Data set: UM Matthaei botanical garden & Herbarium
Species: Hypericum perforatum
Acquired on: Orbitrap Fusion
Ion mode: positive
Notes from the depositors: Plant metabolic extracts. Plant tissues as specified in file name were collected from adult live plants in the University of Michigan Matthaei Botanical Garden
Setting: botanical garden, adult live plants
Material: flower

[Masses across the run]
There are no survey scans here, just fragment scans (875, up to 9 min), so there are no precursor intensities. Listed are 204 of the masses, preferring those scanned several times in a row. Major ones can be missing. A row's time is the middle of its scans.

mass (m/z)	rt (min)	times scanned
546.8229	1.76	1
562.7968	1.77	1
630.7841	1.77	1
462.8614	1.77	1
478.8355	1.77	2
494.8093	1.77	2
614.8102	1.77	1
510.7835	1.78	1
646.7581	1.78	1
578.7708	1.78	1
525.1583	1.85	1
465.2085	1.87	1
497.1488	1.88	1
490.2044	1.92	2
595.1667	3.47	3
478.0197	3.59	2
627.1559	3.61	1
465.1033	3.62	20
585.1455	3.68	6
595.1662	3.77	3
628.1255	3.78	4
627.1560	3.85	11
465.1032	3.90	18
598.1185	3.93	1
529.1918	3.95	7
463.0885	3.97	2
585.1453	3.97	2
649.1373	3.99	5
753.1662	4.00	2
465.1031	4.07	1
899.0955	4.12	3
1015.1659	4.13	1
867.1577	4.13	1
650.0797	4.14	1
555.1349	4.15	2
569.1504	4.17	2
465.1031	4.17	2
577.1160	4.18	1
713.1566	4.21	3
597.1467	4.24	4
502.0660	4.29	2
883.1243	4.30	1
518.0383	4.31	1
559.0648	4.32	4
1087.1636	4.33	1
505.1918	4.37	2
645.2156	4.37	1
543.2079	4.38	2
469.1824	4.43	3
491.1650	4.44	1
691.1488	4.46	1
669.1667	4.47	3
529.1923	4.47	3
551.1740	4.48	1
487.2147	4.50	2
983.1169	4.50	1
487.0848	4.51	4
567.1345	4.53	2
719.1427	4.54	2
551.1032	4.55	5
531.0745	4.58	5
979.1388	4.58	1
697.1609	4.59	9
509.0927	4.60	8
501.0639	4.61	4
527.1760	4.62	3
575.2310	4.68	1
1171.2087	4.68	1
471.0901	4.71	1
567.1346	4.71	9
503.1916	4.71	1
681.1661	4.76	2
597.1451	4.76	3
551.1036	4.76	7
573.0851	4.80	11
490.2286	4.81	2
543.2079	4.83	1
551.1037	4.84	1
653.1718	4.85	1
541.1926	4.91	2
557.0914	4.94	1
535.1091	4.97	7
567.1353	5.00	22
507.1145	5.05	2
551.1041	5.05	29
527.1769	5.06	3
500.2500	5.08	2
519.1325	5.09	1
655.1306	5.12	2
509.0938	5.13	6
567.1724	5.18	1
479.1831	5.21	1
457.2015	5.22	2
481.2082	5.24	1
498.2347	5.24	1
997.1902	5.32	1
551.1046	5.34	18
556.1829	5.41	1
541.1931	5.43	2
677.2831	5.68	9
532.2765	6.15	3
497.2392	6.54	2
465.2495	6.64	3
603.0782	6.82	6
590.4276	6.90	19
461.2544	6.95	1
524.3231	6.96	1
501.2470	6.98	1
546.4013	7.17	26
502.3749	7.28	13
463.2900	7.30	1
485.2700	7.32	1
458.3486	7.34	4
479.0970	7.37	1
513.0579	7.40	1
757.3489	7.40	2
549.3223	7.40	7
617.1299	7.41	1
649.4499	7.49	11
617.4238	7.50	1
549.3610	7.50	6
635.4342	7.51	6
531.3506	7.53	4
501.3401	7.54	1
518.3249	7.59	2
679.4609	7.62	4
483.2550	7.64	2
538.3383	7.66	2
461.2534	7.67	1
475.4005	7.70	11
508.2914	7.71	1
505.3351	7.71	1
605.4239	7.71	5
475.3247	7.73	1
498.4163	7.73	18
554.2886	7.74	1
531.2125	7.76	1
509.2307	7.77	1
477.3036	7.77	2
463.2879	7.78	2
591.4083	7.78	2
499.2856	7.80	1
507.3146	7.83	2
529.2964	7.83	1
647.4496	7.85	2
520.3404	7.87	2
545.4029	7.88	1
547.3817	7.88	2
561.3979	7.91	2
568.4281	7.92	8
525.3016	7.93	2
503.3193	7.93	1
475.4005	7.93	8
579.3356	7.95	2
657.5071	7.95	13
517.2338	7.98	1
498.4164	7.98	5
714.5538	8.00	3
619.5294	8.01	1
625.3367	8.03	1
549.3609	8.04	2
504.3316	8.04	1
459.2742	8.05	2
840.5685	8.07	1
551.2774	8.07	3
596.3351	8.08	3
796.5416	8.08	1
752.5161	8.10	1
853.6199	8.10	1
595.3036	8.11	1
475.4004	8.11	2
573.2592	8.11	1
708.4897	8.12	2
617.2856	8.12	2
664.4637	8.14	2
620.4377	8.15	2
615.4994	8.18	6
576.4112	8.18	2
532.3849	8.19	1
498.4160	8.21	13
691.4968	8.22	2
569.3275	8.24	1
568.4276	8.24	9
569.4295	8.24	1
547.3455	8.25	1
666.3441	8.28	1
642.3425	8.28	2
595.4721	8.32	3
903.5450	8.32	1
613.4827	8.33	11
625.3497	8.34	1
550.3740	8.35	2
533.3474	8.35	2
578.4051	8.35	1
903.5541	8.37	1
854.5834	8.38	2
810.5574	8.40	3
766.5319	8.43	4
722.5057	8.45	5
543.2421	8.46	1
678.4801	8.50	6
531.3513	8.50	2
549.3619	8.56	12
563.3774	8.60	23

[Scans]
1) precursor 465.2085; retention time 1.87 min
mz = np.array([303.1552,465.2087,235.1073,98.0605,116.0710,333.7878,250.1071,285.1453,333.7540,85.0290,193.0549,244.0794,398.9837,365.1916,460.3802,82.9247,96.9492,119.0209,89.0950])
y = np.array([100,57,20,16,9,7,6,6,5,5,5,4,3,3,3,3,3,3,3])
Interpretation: Tentatively COC1=C(NC(CCC(N)=O)COC2OC(CO)C(O)C(O)C2O)CC(O)(CO)CC1=O or a related isomer (C19H32N2O11, [M+H]+). (p = 0.51).
Peak formulas, by exact mass: 85.0290 = C4H5O2+ | 98.0605 = C5H8NO+ | 116.0710 = C5H10NO2+ | 235.1073 = C12H15N2O3+ | 250.1071 = C13H16NO4+ | 285.1453 = C13H21N2O5+ | 303.1552 = C13H23N2O6+ | 465.2087 = C19H33N2O11+ precursor
Structure candidates for C19H32N2O11 [M+H]+, most likely first: 0.38 COC1=C(NC(CCC(N)=O)COC2OC(CO)C(O)C(O)C2O)CC(O)(CO)CC1=O | 0.18 COC1=C(NC(CCC(N)=O)COC2C(CO)OC(O)C(O)C2O)CC(O)(CO)CC1=O | 0.03 COC1=C(NC(CO)CCC(N)=O)CC(CO)(OC2C(CO)OC(O)C(O)C2O)CC1=O | 0.41 something else

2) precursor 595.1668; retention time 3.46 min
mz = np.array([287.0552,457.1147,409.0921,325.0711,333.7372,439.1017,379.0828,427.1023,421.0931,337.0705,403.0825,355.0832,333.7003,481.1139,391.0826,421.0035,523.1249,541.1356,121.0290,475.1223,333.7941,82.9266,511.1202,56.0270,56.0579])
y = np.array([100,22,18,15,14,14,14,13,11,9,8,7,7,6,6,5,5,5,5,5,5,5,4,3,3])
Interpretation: Formula C27H30O15, ion [M+H]+. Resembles Vicenin 2 (c1(O)c(C2OC(CO)C(O)C(O)C2O)c(O)c(C2OC(CO)C(O)C(O)C2O)c2oc(-c3ccc(O)cc3)cc(=O)c12) but not peak for peak; possibly an isomer. The spectrum does not separate it from 5,7-dihydroxy-3-(4-hydroxyphenyl)-6,8-bis[3,4,5-trihydroxy-6-(hydroxymethyl)oxan-2-yl]chromen-4-one (O=c1c(-c2ccc(O)cc2)coc2c(C3OC(CO)C(O)C(O)C3O)c(O)c(C3OC(CO)C(O)C(O)C3O)c(O)c12). Class: Phenylpropanoids and polyketides > Flavonoids.
Peak formulas, by exact mass: 287.0552 = C15H11O6+ | 325.0711 = C18H13O6+ | 337.0705 = C19H13O6+ | 355.0832 = C19H15O7+ | 427.1023 = C22H19O9+ | 457.1147 = C23H21O10+ | 481.1139 = C25H21O10+ | 523.1249 = C27H23O11+ | 541.1356 = C27H25O12+ loss of 3 H2O

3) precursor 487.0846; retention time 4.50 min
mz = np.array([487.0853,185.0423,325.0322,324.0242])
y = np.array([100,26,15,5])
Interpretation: Tentatively Hyperoside, O=c1c(OC2OC(CO)C(O)C(O)C2O)c(-c2ccc(O)c(O)c2)oc2cc(O)cc(O)c12 or a related isomer (C21H20O12, [M+Na]+). (p = 0.65). Class: Flavonoids.
Peak formulas, by exact mass: 185.0423 = C6H10NaO5+ | 324.0242 = C15H9NaO7+• | 325.0322 = C15H10NaO7+ | 487.0853 = C21H20NaO12+ precursor

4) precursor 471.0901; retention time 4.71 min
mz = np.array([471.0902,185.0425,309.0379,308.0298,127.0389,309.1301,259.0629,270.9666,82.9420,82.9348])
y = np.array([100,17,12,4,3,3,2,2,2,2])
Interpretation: Tentatively Kaempferol-3-O-glucoside, O=c1c(OC2OC(CO)C(O)C(O)C2O)c(-c2ccc(O)cc2)oc2cc(O)cc(O)c12 or a related isomer (C21H20O11, [M+Na]+). (p = 0.63). Class: Flavonoids.
Peak formulas, by exact mass: 127.0389 = C6H7O3+ | 185.0425 = C6H10NaO5+ | 308.0298 = C15H9NaO6+• | 309.0379 = C15H10NaO6+ | 471.0902 = C21H20NaO11+ precursor

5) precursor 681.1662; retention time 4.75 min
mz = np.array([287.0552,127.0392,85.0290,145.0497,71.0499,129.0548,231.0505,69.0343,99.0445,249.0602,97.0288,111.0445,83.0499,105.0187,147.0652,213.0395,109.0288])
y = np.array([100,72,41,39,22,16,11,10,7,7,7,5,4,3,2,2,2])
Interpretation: Tentatively Kaempferol 3-(6G-malonylneohesperidoside), CC1OC(OC2C(Oc3c(-c4ccc(O)cc4)oc4cc(O)cc(O)c4c3=O)OC(COC(=O)CC(=O)O)C(O)C2O)C(O)C(O)C1O or a related isomer (C30H32O18, [M+H]+). (p = 0.53).
Peak formulas, by exact mass: 69.0343 = C4H5O+ | 71.0499 = C4H7O+ | 83.0499 = C5H7O+ | 85.0290 = C4H5O2+ | 97.0288 = C5H5O2+ | 99.0445 = C5H7O2+ | 111.0445 = C6H7O2+ | 127.0392 = C6H7O3+ | 129.0548 = C6H9O3+ | 145.0497 = C6H9O4+ | 231.0505 = C9H11O7+ | 249.0602 = C9H13O8+ | 287.0552 = C15H11O6+
Structure candidates for C30H32O18 [M+H]+, most likely first: 0.18 Kaempferol 3-(6G-malonylneohesperidoside), CC1OC(OC2C(Oc3c(-c4ccc(O)cc4)oc4cc(O)cc(O)c4c3=O)OC(COC(=O)CC(=O)O)C(O)C2O)C(O)C(O)C1O | 0.82 something else

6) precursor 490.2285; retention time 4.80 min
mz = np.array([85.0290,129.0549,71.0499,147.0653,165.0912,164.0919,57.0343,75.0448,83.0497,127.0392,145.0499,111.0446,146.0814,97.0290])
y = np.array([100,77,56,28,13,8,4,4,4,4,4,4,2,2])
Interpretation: Tentatively Eugenol rutinoside, C=CCc1ccc(OC2OC(COC3OC(C)C(O)C(O)C3O)C(O)C(O)C2O)c(OC)c1 or a related isomer (C22H32O11, [M+NH4]+). (p = 0.52).
Peak formulas, by exact mass: 57.0343 = C3H5O+ | 71.0499 = C4H7O+ | 75.0448 = C3H7O2+ | 83.0497 = C5H7O+ | 85.0290 = C4H5O2+ | 127.0392 = C6H7O3+ | 129.0549 = C6H9O3+ | 145.0499 = C6H9O4+ | 147.0653 = C6H11O4+ | 164.0919 = C6H14NO4+ | 165.0912 = C10H13O2+
Structure candidates for C22H32O11 [M+NH4]+, most likely first: 0.35 Eugenol rutinoside, C=CCc1ccc(OC2OC(COC3OC(C)C(O)C(O)C3O)C(O)C(O)C2O)c(OC)c1 | 0.65 something else

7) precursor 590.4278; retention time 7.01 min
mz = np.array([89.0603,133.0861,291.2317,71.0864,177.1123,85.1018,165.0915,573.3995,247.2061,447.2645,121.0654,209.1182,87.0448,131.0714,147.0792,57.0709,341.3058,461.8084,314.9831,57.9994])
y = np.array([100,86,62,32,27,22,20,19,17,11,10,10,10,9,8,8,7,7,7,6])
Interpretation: Tentatively CCCCCCCCCc1ccc(OCCOCCOCCOCCOCCOCCOCCOCCO)cc1 or a related isomer (C31H56O9, [M+NH4]+). (p = 0.53).
Peak formulas, by exact mass: 57.0709 = C4H9+ | 71.0864 = C5H11+ | 85.1018 = C6H13+ | 87.0448 = C4H7O2+ | 121.0654 = C8H9O+ | 131.0714 = C6H11O3+ | 165.0915 = C10H13O2+ | 209.1182 = C12H17O3+ | 247.2061 = C17H27O+ | 291.2317 = C19H31O2+ | 341.3058 = C21H41O3+ | 573.3995 = C31H57O9+ loss of NH3
Structure candidates for C31H56O9 [M+NH4]+, most likely first: 0.42 CCCCCCCCCc1ccc(OCCOCCOCCOCCOCCOCCOCCOCCO)cc1 | 0.07 CCCCCCC(C)(C)c1ccc(OCCOCCOCCOCCOCCOCCOCCOCCO)cc1 | 0.03 CCC(C)CCC(CC)c1ccc(OCCOCCOCCOCCOCCOCCOCCOCCO)cc1 | 0.48 something else

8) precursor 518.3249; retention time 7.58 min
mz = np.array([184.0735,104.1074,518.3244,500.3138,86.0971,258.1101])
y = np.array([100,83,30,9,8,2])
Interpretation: Lipid: LPC 18:3 (C26H48NO7P, [M+H]+).
Peak formulas, by exact mass: 86.0971 = C5H12N+ | 104.1074 = C5H14NO+ | 184.0735 = C5H15NO4P+ | 500.3138 = C26H47NO6P+ loss of H2O | 518.3244 = C26H49NO7P+ precursor

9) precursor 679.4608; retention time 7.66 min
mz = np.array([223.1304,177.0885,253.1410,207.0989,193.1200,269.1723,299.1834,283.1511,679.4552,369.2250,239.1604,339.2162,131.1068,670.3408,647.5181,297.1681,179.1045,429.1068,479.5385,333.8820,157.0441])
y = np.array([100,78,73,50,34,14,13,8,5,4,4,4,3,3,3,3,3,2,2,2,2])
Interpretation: [M+Na]+ of C33H68O12, probably PPG (11), CC(O)COC(C)COC(C)COC(C)COC(C)COC(C)COC(C)COC(C)COC(C)COC(C)COC(C)CO. (p = 0.77). Class: Organooxygen compounds. Another ion of the same compound would help confirm this.
Peak formulas, by exact mass: 269.1723 = C13H26NaO4+ | 299.1834 = C14H28NaO5+ | 679.4552 = C33H68NaO12+ precursor

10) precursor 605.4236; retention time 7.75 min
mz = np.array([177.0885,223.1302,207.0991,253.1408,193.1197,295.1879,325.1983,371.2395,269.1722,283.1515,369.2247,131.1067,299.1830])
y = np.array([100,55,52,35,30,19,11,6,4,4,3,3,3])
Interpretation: Tentatively Polidocanol, CCCCCCCCCCCCOCCOCCOCCOCCOCCOCCOCCOCCOCCO or a related isomer (C30H62O10, [M+Na]+). Another ion of the same compound would help confirm this. (p = 0.65).
Peak formulas, by exact mass: 371.2395 = C18H36NaO6+

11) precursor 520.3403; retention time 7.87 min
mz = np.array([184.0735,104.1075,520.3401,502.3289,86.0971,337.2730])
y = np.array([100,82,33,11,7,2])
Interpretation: Fragments are those of a lysophosphatidylcholine. Mass fits LPC 18:2, C26H50NO7P, as [M+H]+.
Peak formulas, by exact mass: 86.0971 = C5H12N+ | 104.1075 = C5H14NO+ | 184.0735 = C5H15NO4P+ | 502.3289 = C26H49NO6P+ loss of H2O | 520.3401 = C26H51NO7P+ precursor

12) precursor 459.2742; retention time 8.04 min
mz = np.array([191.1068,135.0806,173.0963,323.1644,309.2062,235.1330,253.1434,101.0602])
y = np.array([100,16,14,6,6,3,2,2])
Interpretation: [M+H]+ of C27H38O6, probably CCCCOCCOCC(O)COc1ccc(C(C)(C)c2ccc(OCC3CO3)cc2)cc1. (p = 0.71). Class: Benzene and substituted derivatives.
Peak formulas, by exact mass: 135.0806 = C9H11O+ | 173.0963 = C12H13O+ | 191.1068 = C12H15O2+ from *C(C)(C)c1ccc(OCC2CO2)cc1 | 309.2062 = C18H29O4+ from *C(C)(C)c1ccc(OCC(O)COCCOCCCC)cc1
Structure candidates for C27H38O6 [M+H]+, most likely first: 0.71 CCCCOCCOCC(O)COc1ccc(C(C)(C)c2ccc(OCC3CO3)cc2)cc1 | 0.29 something else

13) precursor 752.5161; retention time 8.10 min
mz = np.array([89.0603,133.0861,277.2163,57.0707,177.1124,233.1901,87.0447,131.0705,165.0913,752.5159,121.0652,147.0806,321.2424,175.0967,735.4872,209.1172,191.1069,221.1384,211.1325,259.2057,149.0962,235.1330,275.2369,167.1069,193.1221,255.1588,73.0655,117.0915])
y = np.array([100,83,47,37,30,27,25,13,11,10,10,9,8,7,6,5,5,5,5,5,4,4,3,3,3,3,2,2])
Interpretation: [M+NH4]+ of C38H70O13, probably CC(C)(C)CC(C)(C)c1ccc(OCCOCCOCCOCCOCCOCCOCCOCCOCCOCCOCCOCCO)cc1. (p = 0.73). Class: Benzene and substituted derivatives.
Peak formulas, by exact mass: 57.0707 = C4H9+ from *C(C)(C)C | 87.0447 = C4H7O2+ | 89.0603 = C4H9O2+ from *CCOCCO | 121.0652 = C8H9O+ | 131.0705 = C6H11O3+ | 133.0861 = C6H13O3+ from *CCOCCOCCO | 147.0806 = C10H11O+ | 165.0913 = C10H13O2+ | 175.0967 = C8H15O4+ | 177.1124 = C8H17O4+ from *CCOCCOCCOCCO | 191.1069 = C12H15O2+ | 209.1172 = C12H17O3+ | 211.1325 = C12H19O3+ | 221.1384 = C10H21O5+ from *CCOCCOCCOCCOCCO | 233.1901 = C16H25O+ from *CCOc1ccc(C(C)(C)CC(C)(C)C)cc1 | 259.2057 = C18H27O+ | 277.2163 = C18H29O2+ from *CCOCCOc1ccc(C(C)(C)CC(C)(C)C)cc1 | 321.2424 = C20H33O3+ from *CCOCCOCCOc1ccc(C(C)(C)CC(C)(C)C)cc1 | 735.4872 = C38H71O13+ loss of NH3 | 752.5159 = C38H74NO13+ precursor
Structure candidates for C38H70O13 [M+NH4]+, most likely first: 0.73 CC(C)(C)CC(C)(C)c1ccc(OCCOCCOCCOCCOCCOCCOCCOCCOCCOCCOCCOCCO)cc1 | 0.04 CCCCCCCCc1ccc(OCCOCCOCCOCCOCCOCCOCCOCCOCCOCCOCCOCCO)cc1 | 0.23 something else

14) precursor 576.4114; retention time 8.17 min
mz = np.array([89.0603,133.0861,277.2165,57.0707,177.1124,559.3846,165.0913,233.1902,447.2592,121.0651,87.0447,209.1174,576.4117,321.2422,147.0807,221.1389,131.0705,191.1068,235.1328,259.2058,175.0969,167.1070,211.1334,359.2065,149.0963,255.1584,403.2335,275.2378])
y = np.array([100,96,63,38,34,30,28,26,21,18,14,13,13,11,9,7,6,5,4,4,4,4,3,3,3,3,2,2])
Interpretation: Tentatively Anapoe-X-114, CC(C)(C)CC(C)(C)c1ccc(OCCOCCOCCOCCOCCOCCOCCOCCO)cc1 (C30H54O9, [M+NH4]+). (p = 0.54).
Peak formulas, by exact mass: 57.0707 = C4H9+ | 87.0447 = C4H7O2+ | 89.0603 = C4H9O2+ | 121.0651 = C8H9O+ | 131.0705 = C6H11O3+ | 133.0861 = C6H13O3+ | 147.0807 = C10H11O+ | 165.0913 = C10H13O2+ | 177.1124 = C8H17O4+ | 191.1068 = C12H15O2+ | 209.1174 = C12H17O3+ | 221.1389 = C10H21O5+ | 233.1902 = C16H25O+ | 235.1328 = C14H19O3+ | 277.2165 = C18H29O2+ | 447.2592 = C22H39O9+ | 559.3846 = C30H55O9+ loss of NH3 | 576.4117 = C30H58NO9+ precursor
Structure candidates for C30H54O9 [M+NH4]+, most likely first: 0.54 Anapoe-X-114, CC(C)(C)CC(C)(C)c1ccc(OCCOCCOCCOCCOCCOCCOCCOCCO)cc1 | 0.11 CCCCCCCCc1ccc(OCCOCCOCCOCCOCCOCCOCCOCCO)cc1 | 0.35 something else

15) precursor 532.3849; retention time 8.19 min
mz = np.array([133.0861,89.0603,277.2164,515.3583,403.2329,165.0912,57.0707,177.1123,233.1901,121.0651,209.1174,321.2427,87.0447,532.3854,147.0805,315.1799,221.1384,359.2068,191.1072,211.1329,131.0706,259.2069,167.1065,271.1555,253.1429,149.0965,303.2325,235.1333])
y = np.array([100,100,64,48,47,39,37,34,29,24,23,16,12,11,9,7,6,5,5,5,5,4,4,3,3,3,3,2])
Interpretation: [M+NH4]+ of C28H50O8, probably CC(C)(C)CC(C)(C)c1ccc(OCCOCCOCCOCCOCCOCCOCCO)cc1. (p = 0.79). Class: Benzene and substituted derivatives.
Peak formulas, by exact mass: 57.0707 = C4H9+ from *C(C)(C)C | 87.0447 = C4H7O2+ | 121.0651 = C8H9O+ | 131.0706 = C6H11O3+ | 147.0805 = C10H11O+ | 165.0912 = C10H13O2+ | 191.1072 = C12H15O2+ | 209.1174 = C12H17O3+ | 211.1329 = C12H19O3+ | 233.1901 = C16H25O+ from *CCOc1ccc(C(C)(C)CC(C)(C)C)cc1 | 277.2164 = C18H29O2+ from *CCOCCOc1ccc(C(C)(C)CC(C)(C)C)cc1 | 315.1799 = C16H27O6+ | 359.2068 = C18H31O7+ | 403.2329 = C20H35O8+ from *c1ccc(OCCOCCOCCOCCOCCOCCOCCO)cc1 | 515.3583 = C28H51O8+ loss of NH3 | 532.3854 = C28H54NO8+ precursor
Structure candidates for C28H50O8 [M+NH4]+, most likely first: 0.79 CC(C)(C)CC(C)(C)c1ccc(OCCOCCOCCOCCOCCOCCOCCO)cc1 | 0.21 something else

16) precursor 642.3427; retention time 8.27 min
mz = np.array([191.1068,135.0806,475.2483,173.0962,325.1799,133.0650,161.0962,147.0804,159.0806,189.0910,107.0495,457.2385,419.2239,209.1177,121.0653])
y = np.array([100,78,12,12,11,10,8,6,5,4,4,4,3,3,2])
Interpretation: [M+NH4]+ of C39H44O7, probably CC(C)(c1ccc(OCC(O)COc2ccc(C(C)(C)c3ccc(OCC4CO4)cc3)cc2)cc1)c1ccc(OCC2CO2)cc1. (p = 0.70). Class: Benzene and substituted derivatives.
Peak formulas, by exact mass: 133.0650 = C9H9O+ | 135.0806 = C9H11O+ | 147.0804 = C10H11O+ | 159.0806 = C11H11O+ | 161.0962 = C11H13O+ | 173.0962 = C12H13O+ | 189.0910 = C12H13O2+ | 191.1068 = C12H15O2+ from *C(C)(C)c1ccc(OCC2CO2)cc1 | 325.1799 = C21H25O3+ | 475.2483 = C30H35O5+
Structure candidates for C39H44O7 [M+NH4]+, most likely first: 0.70 CC(C)(c1ccc(OCC(O)COc2ccc(C(C)(C)c3ccc(OCC4CO4)cc3)cc2)cc1)c1ccc(OCC2CO2)cc1 | 0.30 something else

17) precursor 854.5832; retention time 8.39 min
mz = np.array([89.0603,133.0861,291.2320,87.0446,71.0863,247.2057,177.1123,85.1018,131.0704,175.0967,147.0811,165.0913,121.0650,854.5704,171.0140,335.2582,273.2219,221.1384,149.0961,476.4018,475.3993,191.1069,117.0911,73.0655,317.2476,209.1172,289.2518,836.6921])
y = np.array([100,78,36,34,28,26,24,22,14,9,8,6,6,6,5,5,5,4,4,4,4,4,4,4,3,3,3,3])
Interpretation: Tentatively CCCCCCCCCc1ccc(OCCOCCOCCOCCOCCOCCOCCOCCOCCOCCOCCOCCOCCOCCO)cc1 or a related isomer (C43H80O15, [M+NH4]+). (p = 0.52).
Peak formulas, by exact mass: 71.0863 = C5H11+ | 85.1018 = C6H13+ | 87.0446 = C4H7O2+ | 89.0603 = C4H9O2+ | 121.0650 = C8H9O+ | 131.0704 = C6H11O3+ | 133.0861 = C6H13O3+ | 147.0811 = C10H11O+ | 149.0961 = C10H13O+ | 165.0913 = C10H13O2+ | 175.0967 = C8H15O4+ | 177.1123 = C8H17O4+ | 221.1384 = C10H21O5+ | 247.2057 = C17H27O+ | 273.2219 = C19H29O+ | 291.2320 = C19H31O2+ | 335.2582 = C21H35O3+
Structure candidates for C43H80O15 [M+NH4]+, most likely first: 0.33 CCCCCCCCCc1ccc(OCCOCCOCCOCCOCCOCCOCCOCCOCCOCCOCCOCCOCCOCCO)cc1 | 0.06 CCC(C)CCC(CC)c1ccc(OCCOCCOCCOCCOCCOCCOCCOCCOCCOCCOCCOCCOCCOCCO)cc1 | 0.04 CCCCCCC(C)(C)c1ccc(OCCOCCOCCOCCOCCOCCOCCOCCOCCOCCOCCOCCOCCOCCO)cc1 | 0.57 something else

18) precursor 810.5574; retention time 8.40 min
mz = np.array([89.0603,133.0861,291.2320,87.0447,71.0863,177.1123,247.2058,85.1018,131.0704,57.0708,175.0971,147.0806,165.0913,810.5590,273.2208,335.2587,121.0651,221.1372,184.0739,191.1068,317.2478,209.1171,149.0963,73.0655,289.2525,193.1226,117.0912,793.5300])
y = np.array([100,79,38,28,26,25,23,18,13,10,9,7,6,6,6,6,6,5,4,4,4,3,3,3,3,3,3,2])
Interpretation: Tentatively CCCCCCCCCc1ccc(OCCOCCOCCOCCOCCOCCOCCOCCOCCOCCOCCOCCOCCO)cc1 or a related isomer (C41H76O14, [M+NH4]+). (p = 0.52).
Peak formulas, by exact mass: 57.0708 = C4H9+ | 71.0863 = C5H11+ | 85.1018 = C6H13+ | 87.0447 = C4H7O2+ | 89.0603 = C4H9O2+ | 121.0651 = C8H9O+ | 131.0704 = C6H11O3+ | 133.0861 = C6H13O3+ | 147.0806 = C10H11O+ | 165.0913 = C10H13O2+ | 175.0971 = C8H15O4+ | 177.1123 = C8H17O4+ | 247.2058 = C17H27O+ | 273.2208 = C19H29O+ | 291.2320 = C19H31O2+ | 335.2587 = C21H35O3+ | 810.5590 = C41H80NO14+ precursor
Structure candidates for C41H76O14 [M+NH4]+, most likely first: 0.23 CCCCCCCCCc1ccc(OCCOCCOCCOCCOCCOCCOCCOCCOCCOCCOCCOCCOCCO)cc1 | 0.05 CCCCCCC(C)(C)c1ccc(OCCOCCOCCOCCOCCOCCOCCOCCOCCOCCOCCOCCOCCO)cc1 | 0.05 CCC(C)CCC(CC)c1ccc(OCCOCCOCCOCCOCCOCCOCCOCCOCCOCCOCCOCCOCCO)cc1 | 0.03 CCCCCC(C)(CC)c1ccc(OCCOCCOCCOCCOCCOCCOCCOCCOCCOCCOCCOCCOCCO)cc1 | 0.64 something else

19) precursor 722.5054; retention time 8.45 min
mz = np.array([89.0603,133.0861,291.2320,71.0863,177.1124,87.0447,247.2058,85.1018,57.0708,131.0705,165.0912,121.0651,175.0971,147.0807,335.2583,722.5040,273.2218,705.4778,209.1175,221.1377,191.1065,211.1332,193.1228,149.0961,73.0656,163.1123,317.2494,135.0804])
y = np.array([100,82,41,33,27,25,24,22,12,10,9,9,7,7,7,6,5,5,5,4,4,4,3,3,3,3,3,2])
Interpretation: Tentatively CCCCCCCCCc1ccc(OCCOCCOCCOCCOCCOCCOCCOCCOCCOCCOCCO)cc1 or a related isomer (C37H68O12, [M+NH4]+). (p = 0.53). Class: Phenol ethers.
Peak formulas, by exact mass: 57.0708 = C4H9+ | 71.0863 = C5H11+ | 85.1018 = C6H13+ | 87.0447 = C4H7O2+ | 89.0603 = C4H9O2+ | 121.0651 = C8H9O+ | 131.0705 = C6H11O3+ | 133.0861 = C6H13O3+ | 147.0807 = C10H11O+ | 165.0912 = C10H13O2+ | 175.0971 = C8H15O4+ | 177.1124 = C8H17O4+ | 191.1065 = C12H15O2+ | 209.1175 = C12H17O3+ | 221.1377 = C10H21O5+ | 247.2058 = C17H27O+ | 273.2218 = C19H29O+ | 291.2320 = C19H31O2+ | 335.2583 = C21H35O3+ | 705.4778 = C37H69O12+ loss of NH3 | 722.5040 = C37H72NO12+ precursor
Structure candidates for C37H68O12 [M+NH4]+, most likely first: 0.37 CCCCCCCCCc1ccc(OCCOCCOCCOCCOCCOCCOCCOCCOCCOCCOCCO)cc1 | 0.11 CCCCCCC(C)(C)c1ccc(OCCOCCOCCOCCOCCOCCOCCOCCOCCOCCOCCO)cc1 | 0.06 CCC(C)CCC(CC)c1ccc(OCCOCCOCCOCCOCCOCCOCCOCCOCCOCCOCCO)cc1 | 0.46 something else

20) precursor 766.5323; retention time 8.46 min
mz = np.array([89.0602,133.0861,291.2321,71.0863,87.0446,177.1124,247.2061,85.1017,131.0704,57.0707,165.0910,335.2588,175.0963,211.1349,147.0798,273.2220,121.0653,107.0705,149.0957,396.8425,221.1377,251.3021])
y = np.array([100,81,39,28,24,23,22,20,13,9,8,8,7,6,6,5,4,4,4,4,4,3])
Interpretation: Tentatively CCCCCCCCCc1ccc(OCCOCCOCCOCCOCCOCCOCCOCCOCCOCCOCCOCCO)cc1 or a related isomer (C39H72O13, [M+NH4]+). (p = 0.53).
Peak formulas, by exact mass: 57.0707 = C4H9+ | 71.0863 = C5H11+ | 85.1017 = C6H13+ | 87.0446 = C4H7O2+ | 89.0602 = C4H9O2+ | 107.0705 = C4H11O3+ | 121.0653 = C8H9O+ | 131.0704 = C6H11O3+ | 133.0861 = C6H13O3+ | 147.0798 = C10H11O+ | 149.0957 = C10H13O+ | 165.0910 = C10H13O2+ | 175.0963 = C8H15O4+ | 177.1124 = C8H17O4+ | 247.2061 = C17H27O+ | 273.2220 = C19H29O+ | 291.2321 = C19H31O2+ | 335.2588 = C21H35O3+
Structure candidates for C39H72O13 [M+NH4]+, most likely first: 0.34 CCCCCCCCCc1ccc(OCCOCCOCCOCCOCCOCCOCCOCCOCCOCCOCCOCCO)cc1 | 0.10 CCCCCCC(C)(C)c1ccc(OCCOCCOCCOCCOCCOCCOCCOCCOCCOCCOCCOCCO)cc1 | 0.06 CCC(C)CCC(CC)c1ccc(OCCOCCOCCOCCOCCOCCOCCOCCOCCOCCOCCOCCO)cc1 | 0.03 CCCCC(CCCC)c1ccc(OCCOCCOCCOCCOCCOCCOCCOCCOCCOCCOCCOCCO)cc1 | 0.47 something else

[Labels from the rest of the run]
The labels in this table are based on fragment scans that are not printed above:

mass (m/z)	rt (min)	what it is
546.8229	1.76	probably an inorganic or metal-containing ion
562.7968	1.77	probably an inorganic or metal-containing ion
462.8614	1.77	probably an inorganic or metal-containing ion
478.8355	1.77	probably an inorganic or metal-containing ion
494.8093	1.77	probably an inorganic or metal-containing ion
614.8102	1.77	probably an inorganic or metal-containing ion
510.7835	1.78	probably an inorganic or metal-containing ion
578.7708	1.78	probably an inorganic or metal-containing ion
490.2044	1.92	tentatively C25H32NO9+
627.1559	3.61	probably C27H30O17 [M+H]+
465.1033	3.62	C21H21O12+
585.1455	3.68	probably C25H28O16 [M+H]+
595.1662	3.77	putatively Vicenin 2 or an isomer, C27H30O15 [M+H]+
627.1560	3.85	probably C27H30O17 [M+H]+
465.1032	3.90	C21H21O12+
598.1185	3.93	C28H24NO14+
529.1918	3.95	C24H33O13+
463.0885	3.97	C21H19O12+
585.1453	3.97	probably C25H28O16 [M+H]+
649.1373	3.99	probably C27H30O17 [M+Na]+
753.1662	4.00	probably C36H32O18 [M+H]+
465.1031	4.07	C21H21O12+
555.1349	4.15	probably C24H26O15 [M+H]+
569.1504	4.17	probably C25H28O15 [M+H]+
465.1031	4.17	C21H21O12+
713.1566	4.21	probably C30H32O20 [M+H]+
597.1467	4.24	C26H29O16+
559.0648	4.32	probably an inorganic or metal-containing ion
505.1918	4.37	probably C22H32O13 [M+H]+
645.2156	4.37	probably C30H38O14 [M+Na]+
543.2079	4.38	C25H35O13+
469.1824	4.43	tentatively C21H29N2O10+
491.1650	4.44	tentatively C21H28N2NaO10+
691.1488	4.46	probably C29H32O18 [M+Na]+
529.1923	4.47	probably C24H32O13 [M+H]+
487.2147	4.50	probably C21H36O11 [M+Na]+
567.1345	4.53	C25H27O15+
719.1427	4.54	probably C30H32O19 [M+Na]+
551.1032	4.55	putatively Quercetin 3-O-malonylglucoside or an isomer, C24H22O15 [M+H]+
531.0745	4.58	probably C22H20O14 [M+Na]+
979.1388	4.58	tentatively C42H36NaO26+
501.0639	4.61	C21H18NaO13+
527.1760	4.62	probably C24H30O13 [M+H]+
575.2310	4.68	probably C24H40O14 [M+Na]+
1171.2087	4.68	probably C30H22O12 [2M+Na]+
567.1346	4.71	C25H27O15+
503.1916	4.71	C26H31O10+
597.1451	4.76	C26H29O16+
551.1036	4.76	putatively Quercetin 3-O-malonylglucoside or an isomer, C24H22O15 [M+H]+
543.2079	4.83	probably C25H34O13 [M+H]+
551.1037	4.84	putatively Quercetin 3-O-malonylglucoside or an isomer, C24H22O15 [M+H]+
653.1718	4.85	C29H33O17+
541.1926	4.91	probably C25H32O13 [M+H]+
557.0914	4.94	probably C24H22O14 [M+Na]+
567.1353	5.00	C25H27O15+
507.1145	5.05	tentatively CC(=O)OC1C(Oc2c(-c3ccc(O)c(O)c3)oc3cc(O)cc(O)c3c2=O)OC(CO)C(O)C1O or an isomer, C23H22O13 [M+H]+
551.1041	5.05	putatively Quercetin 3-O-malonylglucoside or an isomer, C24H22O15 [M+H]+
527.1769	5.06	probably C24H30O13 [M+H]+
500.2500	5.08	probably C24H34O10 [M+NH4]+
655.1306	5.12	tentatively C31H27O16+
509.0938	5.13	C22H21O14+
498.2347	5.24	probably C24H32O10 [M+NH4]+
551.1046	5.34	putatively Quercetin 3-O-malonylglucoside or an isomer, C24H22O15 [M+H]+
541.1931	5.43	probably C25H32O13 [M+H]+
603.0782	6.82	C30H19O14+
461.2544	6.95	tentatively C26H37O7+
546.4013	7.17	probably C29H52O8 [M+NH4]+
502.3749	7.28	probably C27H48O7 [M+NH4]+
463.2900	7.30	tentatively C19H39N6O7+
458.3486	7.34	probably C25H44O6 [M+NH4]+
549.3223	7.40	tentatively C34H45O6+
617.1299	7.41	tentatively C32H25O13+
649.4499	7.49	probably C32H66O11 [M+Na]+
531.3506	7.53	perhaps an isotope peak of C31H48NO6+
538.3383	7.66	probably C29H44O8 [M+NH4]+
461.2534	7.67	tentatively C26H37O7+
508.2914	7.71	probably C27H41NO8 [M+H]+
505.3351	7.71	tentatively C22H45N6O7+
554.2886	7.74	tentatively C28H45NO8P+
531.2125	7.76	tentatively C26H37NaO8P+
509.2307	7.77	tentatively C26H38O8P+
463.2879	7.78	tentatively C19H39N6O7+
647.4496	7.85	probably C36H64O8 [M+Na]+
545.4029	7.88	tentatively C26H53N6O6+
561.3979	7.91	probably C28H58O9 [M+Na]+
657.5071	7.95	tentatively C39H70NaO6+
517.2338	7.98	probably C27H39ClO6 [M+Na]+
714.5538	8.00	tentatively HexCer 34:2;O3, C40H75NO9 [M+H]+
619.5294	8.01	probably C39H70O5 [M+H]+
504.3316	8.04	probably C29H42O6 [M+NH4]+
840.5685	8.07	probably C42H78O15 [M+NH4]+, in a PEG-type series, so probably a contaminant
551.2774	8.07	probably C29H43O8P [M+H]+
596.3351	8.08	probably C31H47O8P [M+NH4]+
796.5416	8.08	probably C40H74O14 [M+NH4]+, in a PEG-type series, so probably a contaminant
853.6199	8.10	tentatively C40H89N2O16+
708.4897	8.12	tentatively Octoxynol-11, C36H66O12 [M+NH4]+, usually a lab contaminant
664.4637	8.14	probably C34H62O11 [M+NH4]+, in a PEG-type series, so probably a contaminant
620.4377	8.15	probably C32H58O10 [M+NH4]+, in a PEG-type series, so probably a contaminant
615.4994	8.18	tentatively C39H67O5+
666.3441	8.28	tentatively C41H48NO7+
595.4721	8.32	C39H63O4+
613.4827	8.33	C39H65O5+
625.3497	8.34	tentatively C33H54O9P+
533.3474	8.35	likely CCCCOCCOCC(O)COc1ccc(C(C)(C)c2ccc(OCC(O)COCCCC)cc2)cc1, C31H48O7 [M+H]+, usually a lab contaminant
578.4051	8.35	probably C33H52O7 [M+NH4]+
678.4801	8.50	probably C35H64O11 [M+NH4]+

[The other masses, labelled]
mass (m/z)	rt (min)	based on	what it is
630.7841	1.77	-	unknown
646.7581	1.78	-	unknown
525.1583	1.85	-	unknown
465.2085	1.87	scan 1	tentatively COC1=C(NC(CCC(N)=O)COC2OC(CO)C(O)C(O)C2O)CC(O)(CO)CC1=O or an isomer, C19H32N2O11 [M+H]+
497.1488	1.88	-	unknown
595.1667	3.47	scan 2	tentatively Vicenin 2 or an isomer, C27H30O15 [M+H]+
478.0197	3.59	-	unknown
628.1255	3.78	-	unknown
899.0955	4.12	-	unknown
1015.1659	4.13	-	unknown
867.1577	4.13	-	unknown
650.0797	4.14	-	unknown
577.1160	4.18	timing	probably [M+Na]+ of the molecule that gives 555.1349 (C24H26O15)
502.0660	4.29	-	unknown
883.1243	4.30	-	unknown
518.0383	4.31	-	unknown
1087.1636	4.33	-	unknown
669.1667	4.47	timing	probably [M+H]+ of the molecule that gives 691.1488 (C29H32O18)
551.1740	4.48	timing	probably [M+Na]+ of the molecule that gives 529.1923 (C24H32O13)
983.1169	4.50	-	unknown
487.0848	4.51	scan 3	tentatively Hyperoside or an isomer, C21H20O12 [M+Na]+
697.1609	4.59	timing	probably [M+H]+ of the molecule that gives 719.1427 (C30H32O19)
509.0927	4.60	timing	probably [M+H]+ of the molecule that gives 531.0745 (C22H20O14)
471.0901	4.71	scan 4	tentatively Kaempferol-3-O-glucoside or an isomer, C21H20O11 [M+Na]+
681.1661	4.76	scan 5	tentatively Kaempferol 3-(6G-malonylneohesperidoside) or an isomer, C30H32O18 [M+H]+
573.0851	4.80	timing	probably [M+Na]+ of the molecule that gives 551.1036 (putatively Quercetin 3-O-malonylglucoside or an isomer)
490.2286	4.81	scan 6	tentatively Eugenol rutinoside or an isomer, C22H32O11 [M+NH4]+
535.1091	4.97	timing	probably [M+H]+ of the molecule that gives 557.0914 (C24H22O14)
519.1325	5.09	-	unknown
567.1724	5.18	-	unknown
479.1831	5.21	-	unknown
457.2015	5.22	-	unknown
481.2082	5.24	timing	probably [M+H]+ of the molecule that gives 498.2347 (C24H32O10)
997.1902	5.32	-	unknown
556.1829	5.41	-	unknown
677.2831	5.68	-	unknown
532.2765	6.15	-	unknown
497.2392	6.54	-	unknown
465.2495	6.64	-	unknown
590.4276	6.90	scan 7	tentatively CCCCCCCCCc1ccc(OCCOCCOCCOCCOCCOCCOCCOCCO)cc1 or an isomer, C31H56O9 [M+NH4]+, usually a lab contaminant
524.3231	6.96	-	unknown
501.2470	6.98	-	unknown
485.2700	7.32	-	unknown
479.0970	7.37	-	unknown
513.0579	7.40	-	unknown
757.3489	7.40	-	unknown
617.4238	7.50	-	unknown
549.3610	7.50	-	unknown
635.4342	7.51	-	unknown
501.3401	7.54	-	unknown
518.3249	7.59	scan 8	LPC 18:3, C26H48NO7P [M+H]+
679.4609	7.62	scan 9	likely PPG (11), C33H68O12 [M+Na]+, usually a lab contaminant
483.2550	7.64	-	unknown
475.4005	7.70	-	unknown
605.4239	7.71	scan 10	tentatively Polidocanol or an isomer, C30H62O10 [M+Na]+, usually a lab contaminant
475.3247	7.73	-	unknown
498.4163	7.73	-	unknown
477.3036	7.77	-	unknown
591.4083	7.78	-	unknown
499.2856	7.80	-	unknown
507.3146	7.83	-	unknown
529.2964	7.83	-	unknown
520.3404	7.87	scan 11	LPC 18:2, C26H50NO7P [M+H]+
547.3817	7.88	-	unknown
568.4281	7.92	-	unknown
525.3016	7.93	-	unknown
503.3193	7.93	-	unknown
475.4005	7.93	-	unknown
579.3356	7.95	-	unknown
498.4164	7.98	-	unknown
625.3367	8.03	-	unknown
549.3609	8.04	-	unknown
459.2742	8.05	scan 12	likely CCCCOCCOCC(O)COc1ccc(C(C)(C)c2ccc(OCC3CO3)cc2)cc1, C27H38O6 [M+H]+, usually a lab contaminant
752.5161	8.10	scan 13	likely CC(C)(C)CC(C)(C)c1ccc(OCCOCCOCCOCCOCCOCCOCCOCCOCCOCCOCCOCCO)cc1, C38H70O13 [M+NH4]+, usually a lab contaminant
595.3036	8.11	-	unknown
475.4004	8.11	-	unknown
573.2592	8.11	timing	probably [M+Na]+ of the molecule that gives 551.2774 (C29H43O8P)
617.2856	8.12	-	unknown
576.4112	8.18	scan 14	tentatively Anapoe-X-114, C30H54O9 [M+NH4]+, usually a lab contaminant
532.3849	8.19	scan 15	likely CC(C)(C)CC(C)(C)c1ccc(OCCOCCOCCOCCOCCOCCOCCO)cc1, C28H50O8 [M+NH4]+, usually a lab contaminant
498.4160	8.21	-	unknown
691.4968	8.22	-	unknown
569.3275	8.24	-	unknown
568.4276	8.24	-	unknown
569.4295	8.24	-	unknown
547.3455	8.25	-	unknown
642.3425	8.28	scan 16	likely CC(C)(c1ccc(OCC(O)COc2ccc(C(C)(C)c3ccc(OCC4CO4)cc3)cc2)cc1)c1ccc(OCC2CO2)cc1, C39H44O7 [M+NH4]+, usually a lab contaminant
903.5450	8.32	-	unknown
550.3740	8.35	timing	probably [M+NH4]+ of the molecule that gives 533.3474 (C31H48O7), usually a lab contaminant
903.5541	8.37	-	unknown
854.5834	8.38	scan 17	tentatively CCCCCCCCCc1ccc(OCCOCCOCCOCCOCCOCCOCCOCCOCCOCCOCCOCCOCCOCCO)cc1 or an isomer, C43H80O15 [M+NH4]+, usually a lab contaminant
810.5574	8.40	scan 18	tentatively CCCCCCCCCc1ccc(OCCOCCOCCOCCOCCOCCOCCOCCOCCOCCOCCOCCOCCO)cc1 or an isomer, C41H76O14 [M+NH4]+, usually a lab contaminant
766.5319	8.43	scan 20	tentatively CCCCCCCCCc1ccc(OCCOCCOCCOCCOCCOCCOCCOCCOCCOCCOCCOCCO)cc1 or an isomer, C39H72O13 [M+NH4]+, usually a lab contaminant
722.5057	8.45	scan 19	tentatively CCCCCCCCCc1ccc(OCCOCCOCCOCCOCCOCCOCCOCCOCCOCCOCCO)cc1 or an isomer, C37H68O12 [M+NH4]+, usually a lab contaminant
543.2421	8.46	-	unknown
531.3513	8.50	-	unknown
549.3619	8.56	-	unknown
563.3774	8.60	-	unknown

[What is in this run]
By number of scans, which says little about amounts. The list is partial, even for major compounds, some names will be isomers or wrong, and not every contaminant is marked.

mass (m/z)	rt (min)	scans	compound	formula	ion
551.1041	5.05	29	putatively Quercetin 3-O-malonylglucoside or an isomer	C24H22O15	[M+H]+
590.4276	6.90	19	tentatively CCCCCCCCCc1ccc(OCCOCCOCCOCCOCCOCCOCCOCCO)cc1 or an isomer, usually a lab contaminant	C31H56O9	[M+NH4]+
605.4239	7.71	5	tentatively Polidocanol or an isomer, usually a lab contaminant	C30H62O10	[M+Na]+
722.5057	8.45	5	tentatively CCCCCCCCCc1ccc(OCCOCCOCCOCCOCCOCCOCCOCCOCCOCCOCCO)cc1 or an isomer, usually a lab contaminant	C37H68O12	[M+NH4]+
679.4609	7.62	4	likely PPG (11), usually a lab contaminant	C33H68O12	[M+Na]+
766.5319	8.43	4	tentatively CCCCCCCCCc1ccc(OCCOCCOCCOCCOCCOCCOCCOCCOCCOCCOCCOCCO)cc1 or an isomer, usually a lab contaminant	C39H72O13	[M+NH4]+
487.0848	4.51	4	tentatively Hyperoside or an isomer	C21H20O12	[M+Na]+
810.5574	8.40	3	tentatively CCCCCCCCCc1ccc(OCCOCCOCCOCCOCCOCCOCCOCCOCCOCCOCCOCCOCCO)cc1 or an isomer, usually a lab contaminant	C41H76O14	[M+NH4]+
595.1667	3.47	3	tentatively Vicenin 2 or an isomer	C27H30O15	[M+H]+
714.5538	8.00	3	tentatively HexCer 34:2;O3	C40H75NO9	[M+H]+
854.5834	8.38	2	tentatively CCCCCCCCCc1ccc(OCCOCCOCCOCCOCCOCCOCCOCCOCCOCCOCCOCCOCCOCCO)cc1 or an isomer, usually a lab contaminant	C43H80O15	[M+NH4]+
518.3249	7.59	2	LPC 18:3	C26H48NO7P	[M+H]+
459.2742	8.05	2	likely CCCCOCCOCC(O)COc1ccc(C(C)(C)c2ccc(OCC3CO3)cc2)cc1, usually a lab contaminant	C27H38O6	[M+H]+
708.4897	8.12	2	tentatively Octoxynol-11, usually a lab contaminant	C36H66O12	[M+NH4]+
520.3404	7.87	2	LPC 18:2	C26H50NO7P	[M+H]+
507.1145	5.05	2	tentatively CC(=O)OC1C(Oc2c(-c3ccc(O)c(O)c3)oc3cc(O)cc(O)c3c2=O)OC(CO)C(O)C1O or an isomer	C23H22O13	[M+H]+
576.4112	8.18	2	tentatively Anapoe-X-114, usually a lab contaminant	C30H54O9	[M+NH4]+
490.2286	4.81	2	tentatively Eugenol rutinoside or an isomer	C22H32O11	[M+NH4]+
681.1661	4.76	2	tentatively Kaempferol 3-(6G-malonylneohesperidoside) or an isomer	C30H32O18	[M+H]+
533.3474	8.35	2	likely CCCCOCCOCC(O)COc1ccc(C(C)(C)c2ccc(OCC(O)COCCCC)cc2)cc1, usually a lab contaminant	C31H48O7	[M+H]+
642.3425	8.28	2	likely CC(C)(c1ccc(OCC(O)COc2ccc(C(C)(C)c3ccc(OCC4CO4)cc3)cc2)cc1)c1ccc(OCC2CO2)cc1, usually a lab contaminant	C39H44O7	[M+NH4]+
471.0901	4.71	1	tentatively Kaempferol-3-O-glucoside or an isomer	C21H20O11	[M+Na]+
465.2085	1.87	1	tentatively COC1=C(NC(CCC(N)=O)COC2OC(CO)C(O)C(O)C2O)CC(O)(CO)CC1=O or an isomer	C19H32N2O11	[M+H]+
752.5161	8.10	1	likely CC(C)(C)CC(C)(C)c1ccc(OCCOCCOCCOCCOCCOCCOCCOCCOCCOCCOCCOCCO)cc1, usually a lab contaminant	C38H70O13	[M+NH4]+
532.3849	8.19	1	likely CC(C)(C)CC(C)(C)c1ccc(OCCOCCOCCOCCOCCOCCOCCO)cc1, usually a lab contaminant	C28H50O8	[M+NH4]+